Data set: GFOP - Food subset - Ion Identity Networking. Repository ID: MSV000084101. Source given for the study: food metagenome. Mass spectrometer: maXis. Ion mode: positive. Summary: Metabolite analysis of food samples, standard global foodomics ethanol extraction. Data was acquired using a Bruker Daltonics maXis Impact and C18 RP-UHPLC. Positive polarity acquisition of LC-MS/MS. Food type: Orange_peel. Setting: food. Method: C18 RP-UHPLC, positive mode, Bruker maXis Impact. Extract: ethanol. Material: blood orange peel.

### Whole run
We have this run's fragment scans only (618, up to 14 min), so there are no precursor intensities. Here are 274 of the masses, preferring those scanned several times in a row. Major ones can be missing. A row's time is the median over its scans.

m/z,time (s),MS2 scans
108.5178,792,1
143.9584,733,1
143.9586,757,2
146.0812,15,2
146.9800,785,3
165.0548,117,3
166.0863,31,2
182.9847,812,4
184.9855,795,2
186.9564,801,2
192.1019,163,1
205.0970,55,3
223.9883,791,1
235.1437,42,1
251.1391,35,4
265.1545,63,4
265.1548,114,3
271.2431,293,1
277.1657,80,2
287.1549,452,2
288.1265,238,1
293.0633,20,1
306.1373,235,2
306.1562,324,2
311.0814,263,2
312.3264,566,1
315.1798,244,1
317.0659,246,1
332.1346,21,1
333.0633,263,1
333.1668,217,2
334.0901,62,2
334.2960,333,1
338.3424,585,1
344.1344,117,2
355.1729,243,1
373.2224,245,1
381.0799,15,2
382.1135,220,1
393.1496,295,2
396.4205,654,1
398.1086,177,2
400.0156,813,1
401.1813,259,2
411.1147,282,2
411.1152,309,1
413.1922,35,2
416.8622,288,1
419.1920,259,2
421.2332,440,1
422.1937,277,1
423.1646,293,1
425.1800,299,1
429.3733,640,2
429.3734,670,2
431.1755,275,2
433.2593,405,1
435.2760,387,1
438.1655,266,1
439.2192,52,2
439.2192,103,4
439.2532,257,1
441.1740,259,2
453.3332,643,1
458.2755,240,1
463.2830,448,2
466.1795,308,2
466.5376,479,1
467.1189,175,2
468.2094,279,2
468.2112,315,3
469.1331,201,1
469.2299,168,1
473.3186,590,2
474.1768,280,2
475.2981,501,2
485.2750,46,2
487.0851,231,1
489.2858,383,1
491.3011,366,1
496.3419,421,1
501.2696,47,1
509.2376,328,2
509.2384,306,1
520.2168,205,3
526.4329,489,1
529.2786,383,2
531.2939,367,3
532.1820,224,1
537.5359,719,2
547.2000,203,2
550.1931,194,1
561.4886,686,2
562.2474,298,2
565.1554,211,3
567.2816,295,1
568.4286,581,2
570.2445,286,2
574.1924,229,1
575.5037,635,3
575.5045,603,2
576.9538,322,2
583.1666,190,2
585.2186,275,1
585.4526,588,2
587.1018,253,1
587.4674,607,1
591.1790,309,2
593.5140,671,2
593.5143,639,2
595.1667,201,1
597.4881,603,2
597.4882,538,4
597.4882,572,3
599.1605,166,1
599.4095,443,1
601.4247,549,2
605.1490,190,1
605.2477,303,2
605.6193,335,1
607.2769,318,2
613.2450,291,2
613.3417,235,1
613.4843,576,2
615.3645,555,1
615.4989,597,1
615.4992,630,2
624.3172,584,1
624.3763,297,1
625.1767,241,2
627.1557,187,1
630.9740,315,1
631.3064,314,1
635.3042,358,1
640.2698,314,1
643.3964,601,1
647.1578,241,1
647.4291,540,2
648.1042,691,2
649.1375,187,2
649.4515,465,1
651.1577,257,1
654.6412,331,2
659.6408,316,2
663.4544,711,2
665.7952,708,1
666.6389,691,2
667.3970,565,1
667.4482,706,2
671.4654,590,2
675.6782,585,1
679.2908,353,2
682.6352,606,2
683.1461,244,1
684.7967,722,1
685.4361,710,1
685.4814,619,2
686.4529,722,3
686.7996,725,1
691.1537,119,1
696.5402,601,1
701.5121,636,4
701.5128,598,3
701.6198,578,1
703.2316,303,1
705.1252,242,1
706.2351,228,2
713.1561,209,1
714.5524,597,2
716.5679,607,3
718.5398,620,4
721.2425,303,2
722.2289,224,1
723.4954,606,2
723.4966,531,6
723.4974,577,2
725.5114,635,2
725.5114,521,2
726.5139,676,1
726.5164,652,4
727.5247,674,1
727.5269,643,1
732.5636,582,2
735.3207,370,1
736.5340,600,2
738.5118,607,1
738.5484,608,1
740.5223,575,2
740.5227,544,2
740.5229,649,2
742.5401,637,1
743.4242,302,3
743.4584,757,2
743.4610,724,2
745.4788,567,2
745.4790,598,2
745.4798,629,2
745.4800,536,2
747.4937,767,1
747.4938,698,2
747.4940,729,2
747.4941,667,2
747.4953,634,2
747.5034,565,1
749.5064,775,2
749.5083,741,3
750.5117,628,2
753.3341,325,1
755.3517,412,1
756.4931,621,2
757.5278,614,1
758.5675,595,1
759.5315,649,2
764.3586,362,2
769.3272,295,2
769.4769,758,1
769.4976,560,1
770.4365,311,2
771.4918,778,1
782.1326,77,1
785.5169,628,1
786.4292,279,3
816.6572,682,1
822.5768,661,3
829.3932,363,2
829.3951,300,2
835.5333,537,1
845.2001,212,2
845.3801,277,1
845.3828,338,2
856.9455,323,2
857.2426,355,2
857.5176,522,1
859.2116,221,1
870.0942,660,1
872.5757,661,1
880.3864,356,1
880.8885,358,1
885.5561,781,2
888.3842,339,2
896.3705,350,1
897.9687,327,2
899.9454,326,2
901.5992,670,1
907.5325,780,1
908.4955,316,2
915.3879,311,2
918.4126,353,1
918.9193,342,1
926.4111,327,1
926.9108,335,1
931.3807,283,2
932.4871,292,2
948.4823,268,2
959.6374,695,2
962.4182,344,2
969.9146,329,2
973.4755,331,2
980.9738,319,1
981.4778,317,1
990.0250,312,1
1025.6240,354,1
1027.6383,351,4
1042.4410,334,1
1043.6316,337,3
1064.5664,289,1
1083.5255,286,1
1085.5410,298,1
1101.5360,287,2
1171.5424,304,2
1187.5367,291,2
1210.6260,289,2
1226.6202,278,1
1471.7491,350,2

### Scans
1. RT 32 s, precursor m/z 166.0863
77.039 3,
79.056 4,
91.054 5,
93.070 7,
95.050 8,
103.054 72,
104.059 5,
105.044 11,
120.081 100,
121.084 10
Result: [M+H]+, C9H11NO2, NC(Cc1ccccc1)C(=O)O, Phenylalanine [level 2]. Belongs to Organic acids and derivatives / Carboxylic acids and derivatives.
Annotated peaks: 120.081 = C8H10N+ phenylalanine immonium | 103.054 = C8H7+ | 95.050 = C6H7O+ | 93.070 = C7H9+ (*Cc1ccccc1) | 91.054 = C7H7+ benzyl/tropylium

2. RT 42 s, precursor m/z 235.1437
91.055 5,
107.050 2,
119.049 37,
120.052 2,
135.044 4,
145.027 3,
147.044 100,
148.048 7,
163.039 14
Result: Tentatively Coumaroyl putrescin, NCCCCNC(=O)C=Cc1ccc(O)cc1 (C13H18N2O2, [M+H]+). Likely class: Cinnamic acids and derivatives.
Ranked candidates for C13H18N2O2 [M+H]+: Coumaroyl putrescin, NCCCCNC(=O)C=Cc1ccc(O)cc1, p=58% | something else, p=42%
Annotated peaks: 147.044 = C9H7O2+ | 119.049 = C8H7O+ | 91.055 = C7H7+

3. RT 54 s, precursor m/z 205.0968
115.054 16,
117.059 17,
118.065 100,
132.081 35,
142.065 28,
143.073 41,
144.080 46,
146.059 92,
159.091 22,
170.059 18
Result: [M+H]+, C11H12N2O2, c12ccccc1c(CC(N)C(=O)O)c[nH]2, Tryptophan [level 2] No standard was run, so an isomer is possible. Belongs to Indoles and derivatives.
Annotated peaks: 144.080 = C10H10N+ | 143.073 = C10H9N+• | 142.065 = C10H8N+ | 132.081 = C9H10N+ (*Cc1c[nH]c2ccccc12) | 118.065 = C8H8N+ (*c1c[nH]c2ccccc12) | 115.054 = C9H7+

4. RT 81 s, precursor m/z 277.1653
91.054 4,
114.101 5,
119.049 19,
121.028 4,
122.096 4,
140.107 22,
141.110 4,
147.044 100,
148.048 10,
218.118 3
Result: Level 2: Coumaroyl agmatine | C14H20N4O2 | [M+H]+ | NC(N)=NCCCCNC(=O)C=Cc1ccc(O)cc1. Belongs to Cinnamic acids and derivatives.
Annotated peaks: 218.118 = C13H16NO2+ (*CCCCNC(=O)C=Cc1ccc(O)cc1) | 147.044 = C9H7O2+ coumaroyl acylium | 119.049 = C8H7O+ (*C=Cc1ccc(O)cc1) | 91.054 = C7H7+ benzyl/tropylium

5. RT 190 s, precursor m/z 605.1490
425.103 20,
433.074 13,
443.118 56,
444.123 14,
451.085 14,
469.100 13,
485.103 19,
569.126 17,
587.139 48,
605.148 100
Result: [M+Na]+ of C26H30O15; a weak lead is O=C(CC(=O)c1c(O)c(C2OCC(O)C(O)C2O)c(O)c(C2OC(CO)C(O)C(O)C2O)c1O)c1ccc(O)cc1 or something close to it.
Ranked candidates for C26H30O15 [M+Na]+: O=C(CC(=O)c1c(O)c(C2OCC(O)C(O)C2O)c(O)c(C2OC(CO)C(O)C(O)C2O)c1O)c1ccc(O)cc1, p=37% | something else, p=63%
Annotated peaks: 605.148 = C26H30NaO15+ precursor | 587.139 = C26H28NaO14+ | 485.103 = C22H22NaO11+ | 469.100 = C20H21O13+ | 433.074 = C18H18NaO11+ | 425.103 = C17H22NaO11+

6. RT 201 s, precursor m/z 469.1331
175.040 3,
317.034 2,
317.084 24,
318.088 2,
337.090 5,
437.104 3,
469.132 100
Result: Likely Gaultherin, COC(=O)c1ccccc1OC1OC(COC2OCC(O)C(O)C2O)C(O)C(O)C1O or a close isomer (C19H26O12, [M+Na]+). Likely class: Organooxygen compounds.
Ranked candidates for C19H26O12 [M+Na]+: Gaultherin, COC(=O)c1ccccc1OC1OC(COC2OCC(O)C(O)C2O)C(O)C(O)C1O, p=40% | something else, p=60%
Annotated peaks: 469.132 = C19H26NaO12+ precursor | 437.104 = C18H22NaO11+ | 337.090 = C14H18NaO8+ | 317.084 = C11H18NaO9+ | 175.040 = C10H7O3+

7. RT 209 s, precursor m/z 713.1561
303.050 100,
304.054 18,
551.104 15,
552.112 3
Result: [M+H]+ of C30H32O20; a weak lead is O=C(O)CC(=O)OCC1OC(Oc2c(-c3ccc(OC4OC(CO)C(O)C(O)C4O)c(O)c3)oc3cc(O)cc(O)c3c2=O)C(O)C(O)C1O or something close to it. Likely class: Flavonoids.
Ranked candidates for C30H32O20 [M+H]+: O=C(O)CC(=O)OCC1OC(Oc2c(-c3ccc(OC4OC(CO)C(O)C(O)C4O)c(O)c3)oc3cc(O)cc(O)c3c2=O)C(O)C(O)C1O, p=12% | something else, p=88%
Annotated peaks: 551.104 = C24H23O15+ | 303.050 = C15H11O7+

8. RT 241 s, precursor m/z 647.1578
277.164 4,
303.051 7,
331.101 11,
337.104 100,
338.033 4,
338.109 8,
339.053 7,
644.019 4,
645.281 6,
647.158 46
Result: [M+Na]+ of C28H32O16; a weak lead is COc1c(-c2ccc(O)c(O)c2)oc2cc(OC3OC(COC4OC(C)C(O)C(O)C4O)C(O)C(O)C3O)cc(O)c2c1=O or something close to it. Likely class: Flavonoids. This scan alone may not settle the call.
Annotated peaks: 647.158 = C28H32NaO16+ precursor | 339.053 = C9H16NaO12+ | 337.104 = C18H18NaO5+ | 303.051 = C15H11O7+ | 277.164 = C13H25O6+

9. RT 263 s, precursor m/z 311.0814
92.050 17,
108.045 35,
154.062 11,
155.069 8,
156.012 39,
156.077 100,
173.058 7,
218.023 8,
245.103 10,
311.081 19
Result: Likely Sulfadimethoxine, COc1cc(NS(=O)(=O)c2ccc(N)cc2)nc(OC)n1 (C12H14N4O4S, [M+H]+). Likely class: Benzene and substituted derivatives.
Ranked candidates for C12H14N4O4S [M+H]+: Sulfadimethoxine, COc1cc(NS(=O)(=O)c2ccc(N)cc2)nc(OC)n1, p=79% | sulphamoprine, COc1cc(OC)nc(NS(=O)(=O)c2ccc(N)cc2)n1, p=9% | Sulfadoxine, COc1ncnc(NS(=O)(=O)c2ccc(N)cc2)c1OC, p=5% | something else, p=7%
Annotated peaks: 311.081 = C12H15N4O4S+ precursor | 245.103 = C12H13N4O2+ | 218.023 = C6H8N3O4S+ (*S(=O)(=O)Nc1cc(OC)nc(OC)n1) | 156.077 = C6H10N3O2+ (*Nc1cc(OC)nc(OC)n1) | 156.012 = C6H6NO2S+ (*S(=O)(=O)c1ccc(N)cc1) | 154.062 = C6H8N3O2+ (*Nc1cc(OC)nc(OC)n1) | 108.045 = C6H6NO+ | 92.050 = C6H6N+ (*c1ccc(N)cc1)

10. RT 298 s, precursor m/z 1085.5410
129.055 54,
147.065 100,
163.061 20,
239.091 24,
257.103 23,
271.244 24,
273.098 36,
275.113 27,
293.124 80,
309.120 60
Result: [M+H]+, C50H84O25, CC1OC(OCC(C)=CCCC(C)=CCCC(C)=CCCC(C)(C=C)OC2OC(CO)C(O)C(O)C2OC2OC(CO)C(O)C(O)C2O)C(O)C(OC2OC(COC3OC(C)C(O)C(O)C3O)C(O)C(O)C2O)C1O, Capsianoside ii [level 2] No standard was run, so an isomer is possible. Belongs to Prenol lipids.
Annotated peaks: 309.120 = C12H21O9+ | 293.124 = C12H21O8+ | 275.113 = C12H19O7+ | 273.098 = C12H17O7+ | 271.244 = C20H31+ | 257.103 = C12H17O6+ | 239.091 = C12H15O5+ | 163.061 = C6H11O5+ | 147.065 = C6H11O4+ | 129.055 = C6H9O3+

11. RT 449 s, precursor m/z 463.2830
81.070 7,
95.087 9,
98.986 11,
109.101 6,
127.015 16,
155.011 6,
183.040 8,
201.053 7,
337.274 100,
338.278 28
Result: [M+H]+ of C23H43O7P; a weak lead is CCCCCC=CCC=CCCCCCCCC(=O)OCC(O)COP(=O)(O)OCC or something close to it. Likely class: Glycerophospholipids.
Ranked candidates for C23H43O7P [M+H]+: CCCCCC=CCC=CCCCCCCCC(=O)OCC(O)COP(=O)(O)OCC, p=41% | CCCCCC=CCC=CCCCCCCCC(=O)OC(CO)COP(=O)(O)OCC (in silico), p=5% | something else, p=54%
Annotated peaks: 337.274 = C21H37O3+ | 201.053 = C5H14O6P+ | 155.011 = C3H8O5P+ | 127.015 = C2H8O4P+ | 109.101 = C8H13+ | 81.070 = C6H9+

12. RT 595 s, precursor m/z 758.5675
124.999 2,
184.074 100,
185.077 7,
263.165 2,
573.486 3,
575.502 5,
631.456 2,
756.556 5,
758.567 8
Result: phosphatidylcholine; PC 34:2; C42H80NO8P; [M+H]+.
Annotated peaks: 758.567 = C42H81NO8P+ precursor | 575.502 = C37H67O4+ | 184.074 = C5H15NO4P+

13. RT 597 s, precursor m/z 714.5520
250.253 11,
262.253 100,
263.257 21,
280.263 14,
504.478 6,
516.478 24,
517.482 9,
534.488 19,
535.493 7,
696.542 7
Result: Tentatively the lipid HexCer 34:2;O3 (C40H75NO9, [M+H]+).
Annotated peaks: 696.542 = C40H74NO8+ | 534.488 = C34H64NO3+ | 516.478 = C34H62NO2+ | 504.478 = C33H62NO2+ | 280.263 = C18H34NO+ | 262.253 = C18H32N+ | 250.253 = C17H32N+

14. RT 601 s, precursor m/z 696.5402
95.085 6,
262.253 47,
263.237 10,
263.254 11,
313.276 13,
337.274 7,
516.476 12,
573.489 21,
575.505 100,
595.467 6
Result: Appears at about the same time as scan 13, and the two masses fit one molecule, C40H75NO9, as [M+H]+ there and [M+H-H2O]+ here. Going by this scan only: Likely the lipid HexCer 34:3;O2 (C40H73NO8, [M+H]+).
Annotated peaks: 575.505 = C37H67O4+ | 573.489 = C37H65O4+ | 516.476 = C34H62NO2+ | 337.274 = C21H37O3+ | 313.276 = C19H37O3+ | 263.237 = C18H31O+ | 262.253 = C18H32N+ | 95.085 = C7H11+

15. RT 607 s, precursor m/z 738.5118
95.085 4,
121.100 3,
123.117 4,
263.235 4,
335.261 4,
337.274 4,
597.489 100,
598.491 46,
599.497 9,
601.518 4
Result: Fragments are those of a phosphatidylethanolamine. Mass fits PE 36:5, C41H72NO8P, as [M+H]+. Sum composition; the individual chains are not resolved.
Annotated peaks: 597.489 = C39H65O4+ | 123.117 = C9H15+

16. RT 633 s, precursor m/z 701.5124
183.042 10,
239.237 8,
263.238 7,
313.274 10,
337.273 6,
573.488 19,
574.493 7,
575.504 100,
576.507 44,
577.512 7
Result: [M+H]+ of C39H73O8P; a weak lead is 1-palmitoyl-2-linoleoyl-glycero-3-phosphoethanol, CCCCCC=CCC=CCCCCCCCC(=O)OC(COC(=O)CCCCCCCCCCCCCCC)COP(=O)(O)OCC or something close to it. Likely class: Glycerophospholipids.
Annotated peaks: 575.504 = C37H67O4+ | 573.488 = C37H65O4+ | 337.273 = C21H37O3+ | 313.274 = C19H37O3+ | 263.238 = C18H31O+ | 239.237 = C16H31O+ | 183.042 = C5H12O5P+

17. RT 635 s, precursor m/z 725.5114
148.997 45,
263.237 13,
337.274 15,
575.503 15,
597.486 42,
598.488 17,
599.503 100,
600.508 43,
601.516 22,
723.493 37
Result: [M+H]+ of C41H73O8P; a weak lead is CCCCCC=CCC=CCCCCCCCC(=O)OCC(COP(=O)(O)OCC)OC(=O)CCCCCCCC=CCC=CCCCCC or something close to it. Likely class: Glycerophospholipids.
Annotated peaks: 601.516 = C39H69O4+ | 599.503 = C39H67O4+ | 575.503 = C37H67O4+ | 337.274 = C21H37O3+ | 263.237 = C18H31O+

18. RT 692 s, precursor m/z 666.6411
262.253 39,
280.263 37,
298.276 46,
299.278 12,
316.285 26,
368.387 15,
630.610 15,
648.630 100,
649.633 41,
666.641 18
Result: Tentatively the lipid Cer 42:1;O3 (C42H83NO4, [M+H]+).
Annotated peaks: 666.641 = C42H84NO4+ precursor | 648.630 = C42H82NO3+ | 368.387 = C24H50NO+ | 316.285 = C18H38NO3+ | 298.276 = C18H36NO2+ | 280.263 = C18H34NO+ | 262.253 = C18H32N+

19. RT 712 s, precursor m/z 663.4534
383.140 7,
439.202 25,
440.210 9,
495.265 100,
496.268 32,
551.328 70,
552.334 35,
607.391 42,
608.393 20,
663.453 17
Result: C42H63O4P, seen as [M+H]+. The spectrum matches Tris(2,4-di-tert-butylphenyl)phosphate, CC(C)(C)c1ccc(OP(=O)(Oc2ccc(C(C)(C)C)cc2C(C)(C)C)Oc2ccc(C(C)(C)C)cc2C(C)(C)C)c(C(C)(C)C)c1 (MSI level 2). Class: Organic phosphoric acids and derivatives.
Annotated peaks: 663.453 = C42H64O4P+ precursor | 607.391 = C38H56O4P+ | 551.328 = C34H48O4P+ | 495.265 = C30H40O4P+ | 439.202 = C26H32O4P+ | 383.140 = C22H24O4P+

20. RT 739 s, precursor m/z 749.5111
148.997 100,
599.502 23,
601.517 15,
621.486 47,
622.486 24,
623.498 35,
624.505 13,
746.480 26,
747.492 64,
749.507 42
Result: [M+Na]+ of C41H75O8P; a weak lead is CCCCCC=CCC=CCCCCCCCC(=O)OC(COC(=O)CCCCCCCC=CCCCCCCCC)COP(=O)(O)OCC or something close to it. Likely class: Glycerophospholipids.
Annotated peaks: 749.507 = C41H75NaO8P+ precursor | 148.997 = C2H7NaO4P+

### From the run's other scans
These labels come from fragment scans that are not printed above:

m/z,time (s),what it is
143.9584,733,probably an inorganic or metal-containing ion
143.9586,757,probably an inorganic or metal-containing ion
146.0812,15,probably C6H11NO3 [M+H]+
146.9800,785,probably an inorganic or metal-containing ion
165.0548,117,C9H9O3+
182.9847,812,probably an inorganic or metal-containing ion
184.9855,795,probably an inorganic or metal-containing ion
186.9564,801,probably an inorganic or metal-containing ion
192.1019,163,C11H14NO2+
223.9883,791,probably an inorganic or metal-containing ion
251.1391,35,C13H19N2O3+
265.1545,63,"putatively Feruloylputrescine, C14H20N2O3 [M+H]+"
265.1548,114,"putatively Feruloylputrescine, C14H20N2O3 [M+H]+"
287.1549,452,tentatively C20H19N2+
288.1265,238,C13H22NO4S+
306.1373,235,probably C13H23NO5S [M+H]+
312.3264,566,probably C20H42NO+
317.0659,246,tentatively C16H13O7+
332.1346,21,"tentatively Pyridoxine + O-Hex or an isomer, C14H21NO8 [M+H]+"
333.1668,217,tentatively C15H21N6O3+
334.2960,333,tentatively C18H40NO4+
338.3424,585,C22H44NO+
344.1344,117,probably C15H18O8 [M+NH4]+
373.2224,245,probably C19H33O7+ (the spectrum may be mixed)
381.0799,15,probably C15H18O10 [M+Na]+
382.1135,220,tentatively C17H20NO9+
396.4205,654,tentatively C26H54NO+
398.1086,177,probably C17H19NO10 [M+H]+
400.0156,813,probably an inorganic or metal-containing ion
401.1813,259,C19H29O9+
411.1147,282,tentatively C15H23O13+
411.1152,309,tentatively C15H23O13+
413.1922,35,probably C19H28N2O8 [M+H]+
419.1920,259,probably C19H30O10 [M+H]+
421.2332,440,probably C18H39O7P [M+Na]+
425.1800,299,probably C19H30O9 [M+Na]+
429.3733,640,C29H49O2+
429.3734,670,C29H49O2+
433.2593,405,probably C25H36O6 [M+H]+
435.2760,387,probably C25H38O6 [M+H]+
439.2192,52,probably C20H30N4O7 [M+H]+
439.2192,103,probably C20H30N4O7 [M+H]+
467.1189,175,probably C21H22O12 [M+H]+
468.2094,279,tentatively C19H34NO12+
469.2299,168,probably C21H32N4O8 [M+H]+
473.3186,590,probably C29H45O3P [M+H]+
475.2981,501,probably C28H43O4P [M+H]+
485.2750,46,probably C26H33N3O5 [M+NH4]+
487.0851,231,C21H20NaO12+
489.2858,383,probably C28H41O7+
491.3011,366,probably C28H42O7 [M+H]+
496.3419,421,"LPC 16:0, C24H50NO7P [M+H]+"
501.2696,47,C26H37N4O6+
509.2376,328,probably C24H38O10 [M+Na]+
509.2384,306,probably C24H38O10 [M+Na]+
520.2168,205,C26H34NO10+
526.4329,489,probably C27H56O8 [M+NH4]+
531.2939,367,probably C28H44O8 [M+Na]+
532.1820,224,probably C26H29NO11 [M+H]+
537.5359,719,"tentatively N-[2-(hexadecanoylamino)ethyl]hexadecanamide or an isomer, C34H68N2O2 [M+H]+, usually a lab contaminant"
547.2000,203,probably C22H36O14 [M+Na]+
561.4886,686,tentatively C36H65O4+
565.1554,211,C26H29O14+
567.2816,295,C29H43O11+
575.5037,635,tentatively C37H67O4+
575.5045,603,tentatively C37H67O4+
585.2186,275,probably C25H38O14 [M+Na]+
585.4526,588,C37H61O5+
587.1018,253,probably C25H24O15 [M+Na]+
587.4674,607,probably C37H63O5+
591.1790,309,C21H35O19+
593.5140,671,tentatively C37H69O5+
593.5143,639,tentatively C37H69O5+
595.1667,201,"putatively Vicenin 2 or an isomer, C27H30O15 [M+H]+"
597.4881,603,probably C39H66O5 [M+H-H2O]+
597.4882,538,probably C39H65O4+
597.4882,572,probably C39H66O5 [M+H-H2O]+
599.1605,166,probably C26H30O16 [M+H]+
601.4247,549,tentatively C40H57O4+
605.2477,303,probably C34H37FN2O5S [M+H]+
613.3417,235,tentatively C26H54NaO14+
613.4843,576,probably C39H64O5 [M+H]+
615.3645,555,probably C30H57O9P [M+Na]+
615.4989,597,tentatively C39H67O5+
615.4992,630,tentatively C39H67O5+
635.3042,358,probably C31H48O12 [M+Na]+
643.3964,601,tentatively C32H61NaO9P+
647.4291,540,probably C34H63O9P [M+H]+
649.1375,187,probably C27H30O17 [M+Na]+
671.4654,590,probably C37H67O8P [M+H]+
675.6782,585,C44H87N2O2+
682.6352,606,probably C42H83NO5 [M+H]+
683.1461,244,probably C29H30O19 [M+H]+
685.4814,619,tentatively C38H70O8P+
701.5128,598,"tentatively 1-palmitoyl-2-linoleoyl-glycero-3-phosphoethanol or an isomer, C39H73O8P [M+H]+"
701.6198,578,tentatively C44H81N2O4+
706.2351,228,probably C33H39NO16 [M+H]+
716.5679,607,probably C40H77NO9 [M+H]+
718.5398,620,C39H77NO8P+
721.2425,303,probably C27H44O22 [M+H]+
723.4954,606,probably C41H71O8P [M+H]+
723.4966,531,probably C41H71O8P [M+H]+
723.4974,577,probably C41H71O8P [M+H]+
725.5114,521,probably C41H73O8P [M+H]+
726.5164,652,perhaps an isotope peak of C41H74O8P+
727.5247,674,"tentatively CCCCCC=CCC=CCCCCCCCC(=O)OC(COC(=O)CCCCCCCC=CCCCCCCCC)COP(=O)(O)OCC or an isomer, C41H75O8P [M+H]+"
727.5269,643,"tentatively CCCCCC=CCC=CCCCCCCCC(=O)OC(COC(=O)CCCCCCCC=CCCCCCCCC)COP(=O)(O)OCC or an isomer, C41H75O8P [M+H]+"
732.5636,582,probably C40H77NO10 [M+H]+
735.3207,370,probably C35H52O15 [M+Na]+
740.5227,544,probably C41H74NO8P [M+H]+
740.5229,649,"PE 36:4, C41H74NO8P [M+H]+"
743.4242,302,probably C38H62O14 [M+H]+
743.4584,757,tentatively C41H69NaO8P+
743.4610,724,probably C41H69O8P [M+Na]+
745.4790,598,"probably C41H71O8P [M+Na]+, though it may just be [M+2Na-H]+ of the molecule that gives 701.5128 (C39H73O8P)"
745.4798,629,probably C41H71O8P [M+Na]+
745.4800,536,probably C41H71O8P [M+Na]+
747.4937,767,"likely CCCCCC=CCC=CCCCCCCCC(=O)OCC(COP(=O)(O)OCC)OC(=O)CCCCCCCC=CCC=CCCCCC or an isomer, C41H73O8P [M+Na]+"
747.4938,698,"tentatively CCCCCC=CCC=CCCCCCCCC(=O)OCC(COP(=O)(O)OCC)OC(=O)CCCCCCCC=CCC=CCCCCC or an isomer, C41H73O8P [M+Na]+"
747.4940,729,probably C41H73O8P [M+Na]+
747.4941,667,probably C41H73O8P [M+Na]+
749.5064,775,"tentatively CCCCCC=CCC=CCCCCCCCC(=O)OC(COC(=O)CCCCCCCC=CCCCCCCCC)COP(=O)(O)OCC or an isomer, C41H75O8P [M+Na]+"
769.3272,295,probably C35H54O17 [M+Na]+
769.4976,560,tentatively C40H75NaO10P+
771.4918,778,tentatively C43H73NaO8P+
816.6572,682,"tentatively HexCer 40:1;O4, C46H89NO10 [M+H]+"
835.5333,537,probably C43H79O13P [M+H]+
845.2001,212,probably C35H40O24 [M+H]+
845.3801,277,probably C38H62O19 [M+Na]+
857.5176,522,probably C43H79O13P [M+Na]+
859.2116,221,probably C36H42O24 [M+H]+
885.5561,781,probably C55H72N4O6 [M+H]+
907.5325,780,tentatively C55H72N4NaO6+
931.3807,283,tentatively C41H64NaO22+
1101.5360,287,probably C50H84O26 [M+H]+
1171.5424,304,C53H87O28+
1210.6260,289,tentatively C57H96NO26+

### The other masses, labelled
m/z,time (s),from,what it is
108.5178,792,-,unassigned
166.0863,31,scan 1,"putatively Phenylalanine, C9H11NO2 [M+H]+"
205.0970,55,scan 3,"putatively Tryptophan, C11H12N2O2 [M+H]+"
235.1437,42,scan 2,"tentatively Coumaroyl putrescin, C13H18N2O2 [M+H]+"
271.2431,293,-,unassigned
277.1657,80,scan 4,"putatively Coumaroyl agmatine, C14H20N4O2 [M+H]+"
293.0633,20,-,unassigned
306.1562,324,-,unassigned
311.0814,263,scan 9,"likely Sulfadimethoxine, C12H14N4O4S [M+H]+, often an added standard"
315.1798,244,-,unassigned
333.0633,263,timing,"probably [M+Na]+ of the molecule that gives 311.0814 (likely Sulfadimethoxine), often an added standard"
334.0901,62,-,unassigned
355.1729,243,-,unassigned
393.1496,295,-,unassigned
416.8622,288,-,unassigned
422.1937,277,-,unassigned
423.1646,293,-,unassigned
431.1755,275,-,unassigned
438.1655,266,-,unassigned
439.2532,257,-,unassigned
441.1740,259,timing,probably [M+Na]+ of the molecule that gives 419.1920 (C19H30O10)
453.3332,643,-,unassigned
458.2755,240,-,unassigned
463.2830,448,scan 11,"tentatively CCCCCC=CCC=CCCCCCCCC(=O)OCC(O)COP(=O)(O)OCC or an isomer, C23H43O7P [M+H]+"
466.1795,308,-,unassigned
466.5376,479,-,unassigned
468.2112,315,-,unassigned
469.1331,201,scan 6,"likely Gaultherin or an isomer, C19H26O12 [M+Na]+"
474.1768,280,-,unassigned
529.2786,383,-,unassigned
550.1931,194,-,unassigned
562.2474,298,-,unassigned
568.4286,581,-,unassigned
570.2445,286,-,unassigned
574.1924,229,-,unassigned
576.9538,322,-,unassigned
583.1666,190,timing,probably [M+H]+ of the molecule that gives 605.1490 (C26H30O15)
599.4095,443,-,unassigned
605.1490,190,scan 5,"tentatively O=C(CC(=O)c1c(O)c(C2OCC(O)C(O)C2O)c(O)c(C2OC(CO)C(O)C(O)C2O)c1O)c1ccc(O)cc1 or an isomer, C26H30O15 [M+Na]+"
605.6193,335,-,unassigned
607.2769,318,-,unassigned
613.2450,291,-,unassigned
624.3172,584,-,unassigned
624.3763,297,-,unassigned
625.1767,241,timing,probably [M+H]+ of the molecule that gives 647.1578 (C28H32O16)
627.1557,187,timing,probably [M+H]+ of the molecule that gives 649.1375 (C27H30O17)
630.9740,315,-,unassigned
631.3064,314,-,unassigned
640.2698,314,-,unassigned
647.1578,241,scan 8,"tentatively COc1c(-c2ccc(O)c(O)c2)oc2cc(OC3OC(COC4OC(C)C(O)C(O)C4O)C(O)C(O)C3O)cc(O)c2c1=O or an isomer, C28H32O16 [M+Na]+"
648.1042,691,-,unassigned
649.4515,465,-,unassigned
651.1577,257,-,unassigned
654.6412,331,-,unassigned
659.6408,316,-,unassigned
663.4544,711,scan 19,"putatively Tris(2,4-di-tert-butylphenyl)phosphate, C42H63O4P [M+H]+, usually a lab contaminant"
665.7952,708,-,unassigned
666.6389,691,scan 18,"tentatively Cer 42:1;O3, C42H83NO4 [M+H]+"
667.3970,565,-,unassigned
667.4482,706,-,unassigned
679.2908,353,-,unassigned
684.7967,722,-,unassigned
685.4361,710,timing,"probably [M+Na]+ of the molecule that gives 663.4544 (putatively Tris(2,4-di-tert-butylphenyl)phosphate), usually a lab contaminant"
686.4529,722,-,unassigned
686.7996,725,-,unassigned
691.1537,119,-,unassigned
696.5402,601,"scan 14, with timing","likely HexCer 34:3;O2, C40H73NO8 [M+H]+, though it may just be [M+H-H2O]+ of the molecule that gives 714.5524 (tentatively HexCer 34:2;O3)"
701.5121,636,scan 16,"tentatively 1-palmitoyl-2-linoleoyl-glycero-3-phosphoethanol or an isomer, C39H73O8P [M+H]+"
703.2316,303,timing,probably [M+H-H2O]+ of the molecule that gives 721.2425 (C27H44O22)
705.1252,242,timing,probably [M+Na]+ of the molecule that gives 683.1461 (C29H30O19)
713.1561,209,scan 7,"tentatively O=C(O)CC(=O)OCC1OC(Oc2c(-c3ccc(OC4OC(CO)C(O)C(O)C4O)c(O)c3)oc3cc(O)cc(O)c3c2=O)C(O)C(O)C1O or an isomer, C30H32O20 [M+H]+"
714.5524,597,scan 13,"tentatively HexCer 34:2;O3, C40H75NO9 [M+H]+"
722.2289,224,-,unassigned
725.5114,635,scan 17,"tentatively CCCCCC=CCC=CCCCCCCCC(=O)OCC(COP(=O)(O)OCC)OC(=O)CCCCCCCC=CCC=CCCCCC or an isomer, C41H73O8P [M+H]+"
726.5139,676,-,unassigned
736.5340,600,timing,probably [M+Na]+ of the molecule that gives 714.5524 (tentatively HexCer 34:2;O3)
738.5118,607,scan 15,"PE 36:5, C41H72NO8P [M+H]+"
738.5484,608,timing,probably [M+Na]+ of the molecule that gives 716.5679 (C40H77NO9)
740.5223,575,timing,probably [M+NH4]+ of the molecule that gives 723.4974 (C41H71O8P)
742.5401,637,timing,probably [M+NH4]+ of the molecule that gives 725.5114 (C41H73O8P)
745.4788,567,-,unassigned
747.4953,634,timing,probably [M+Na]+ of the molecule that gives 725.5114 (C41H73O8P)
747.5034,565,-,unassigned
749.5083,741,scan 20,"tentatively CCCCCC=CCC=CCCCCCCCC(=O)OC(COC(=O)CCCCCCCC=CCCCCCCCC)COP(=O)(O)OCC or an isomer, C41H75O8P [M+Na]+"
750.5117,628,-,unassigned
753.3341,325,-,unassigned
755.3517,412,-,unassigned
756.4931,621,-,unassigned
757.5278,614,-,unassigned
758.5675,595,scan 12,"PC 34:2, C42H80NO8P [M+H]+"
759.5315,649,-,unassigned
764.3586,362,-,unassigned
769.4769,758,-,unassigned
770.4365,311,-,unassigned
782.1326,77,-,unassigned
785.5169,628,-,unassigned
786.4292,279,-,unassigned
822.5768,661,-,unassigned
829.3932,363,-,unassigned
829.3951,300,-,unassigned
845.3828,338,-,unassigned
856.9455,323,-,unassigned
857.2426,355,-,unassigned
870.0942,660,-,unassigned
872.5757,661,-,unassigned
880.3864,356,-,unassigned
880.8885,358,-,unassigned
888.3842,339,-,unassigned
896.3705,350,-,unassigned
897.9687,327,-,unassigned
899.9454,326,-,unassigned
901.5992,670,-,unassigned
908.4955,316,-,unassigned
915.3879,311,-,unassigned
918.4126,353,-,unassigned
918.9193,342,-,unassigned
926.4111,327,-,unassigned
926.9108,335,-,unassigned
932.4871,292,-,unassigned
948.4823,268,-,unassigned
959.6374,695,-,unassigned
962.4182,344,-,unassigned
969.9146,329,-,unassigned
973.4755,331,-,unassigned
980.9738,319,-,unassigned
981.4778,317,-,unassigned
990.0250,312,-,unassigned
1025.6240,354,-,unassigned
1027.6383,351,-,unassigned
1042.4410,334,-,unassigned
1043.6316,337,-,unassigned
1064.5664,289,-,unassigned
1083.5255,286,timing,probably [M+H-H2O]+ of the molecule that gives 1101.5360 (C50H84O26)
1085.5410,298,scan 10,"putatively Capsianoside ii or an isomer, C50H84O25 [M+H]+"
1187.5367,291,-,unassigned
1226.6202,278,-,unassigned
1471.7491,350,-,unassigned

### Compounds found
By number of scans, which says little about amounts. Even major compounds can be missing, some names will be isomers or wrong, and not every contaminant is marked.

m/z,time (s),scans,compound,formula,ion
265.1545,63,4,putatively Feruloylputrescine,C14H20N2O3,[M+H]+
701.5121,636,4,tentatively 1-palmitoyl-2-linoleoyl-glycero-3-phosphoethanol or an isomer,C39H73O8P,[M+H]+
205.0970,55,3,putatively Tryptophan,C11H12N2O2,[M+H]+
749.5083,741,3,tentatively CCCCCC=CCC=CCCCCCCCC(=O)OC(COC(=O)CCCCCCCC=CCCCCCCCC)COP(=O)(O)OCC or an isomer,C41H75O8P,[M+Na]+
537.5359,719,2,"tentatively N-[2-(hexadecanoylamino)ethyl]hexadecanamide or an isomer, usually a lab contaminant",C34H68N2O2,[M+H]+
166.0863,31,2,putatively Phenylalanine,C9H11NO2,[M+H]+
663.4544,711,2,"putatively Tris(2,4-di-tert-butylphenyl)phosphate, usually a lab contaminant",C42H63O4P,[M+H]+
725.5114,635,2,tentatively CCCCCC=CCC=CCCCCCCCC(=O)OCC(COP(=O)(O)OCC)OC(=O)CCCCCCCC=CCC=CCCCCC or an isomer,C41H73O8P,[M+H]+
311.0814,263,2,"likely Sulfadimethoxine, often an added standard",C12H14N4O4S,[M+H]+
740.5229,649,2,PE 36:4,C41H74NO8P,[M+H]+
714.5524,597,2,tentatively HexCer 34:2;O3,C40H75NO9,[M+H]+
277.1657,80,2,putatively Coumaroyl agmatine,C14H20N4O2,[M+H]+
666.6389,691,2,tentatively Cer 42:1;O3,C42H83NO4,[M+H]+
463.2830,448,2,tentatively CCCCCC=CCC=CCCCCCCCC(=O)OCC(O)COP(=O)(O)OCC or an isomer,C23H43O7P,[M+H]+
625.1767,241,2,tentatively COc1c(-c2ccc(O)c(O)c2)oc2cc(OC3OC(COC4OC(C)C(O)C(O)C4O)C(O)C(O)C3O)cc(O)c2c1=O or an isomer,C28H32O16,probably [M+H]+
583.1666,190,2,tentatively O=C(CC(=O)c1c(O)c(C2OCC(O)C(O)C2O)c(O)c(C2OC(CO)C(O)C(O)C2O)c1O)c1ccc(O)cc1 or an isomer,C26H30O15,probably [M+H]+
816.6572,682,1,tentatively HexCer 40:1;O4,C46H89NO10,[M+H]+
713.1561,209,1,tentatively O=C(O)CC(=O)OCC1OC(Oc2c(-c3ccc(OC4OC(CO)C(O)C(O)C4O)c(O)c3)oc3cc(O)cc(O)c3c2=O)C(O)C(O)C1O or an isomer,C30H32O20,[M+H]+
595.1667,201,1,putatively Vicenin 2 or an isomer,C27H30O15,[M+H]+
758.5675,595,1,PC 34:2,C42H80NO8P,[M+H]+
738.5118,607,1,PE 36:5,C41H72NO8P,[M+H]+
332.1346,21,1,tentatively Pyridoxine + O-Hex or an isomer,C14H21NO8,[M+H]+
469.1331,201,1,likely Gaultherin or an isomer,C19H26O12,[M+Na]+
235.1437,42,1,tentatively Coumaroyl putrescin,C13H18N2O2,[M+H]+
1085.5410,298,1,putatively Capsianoside ii or an isomer,C50H84O25,[M+H]+
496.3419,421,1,LPC 16:0,C24H50NO7P,[M+H]+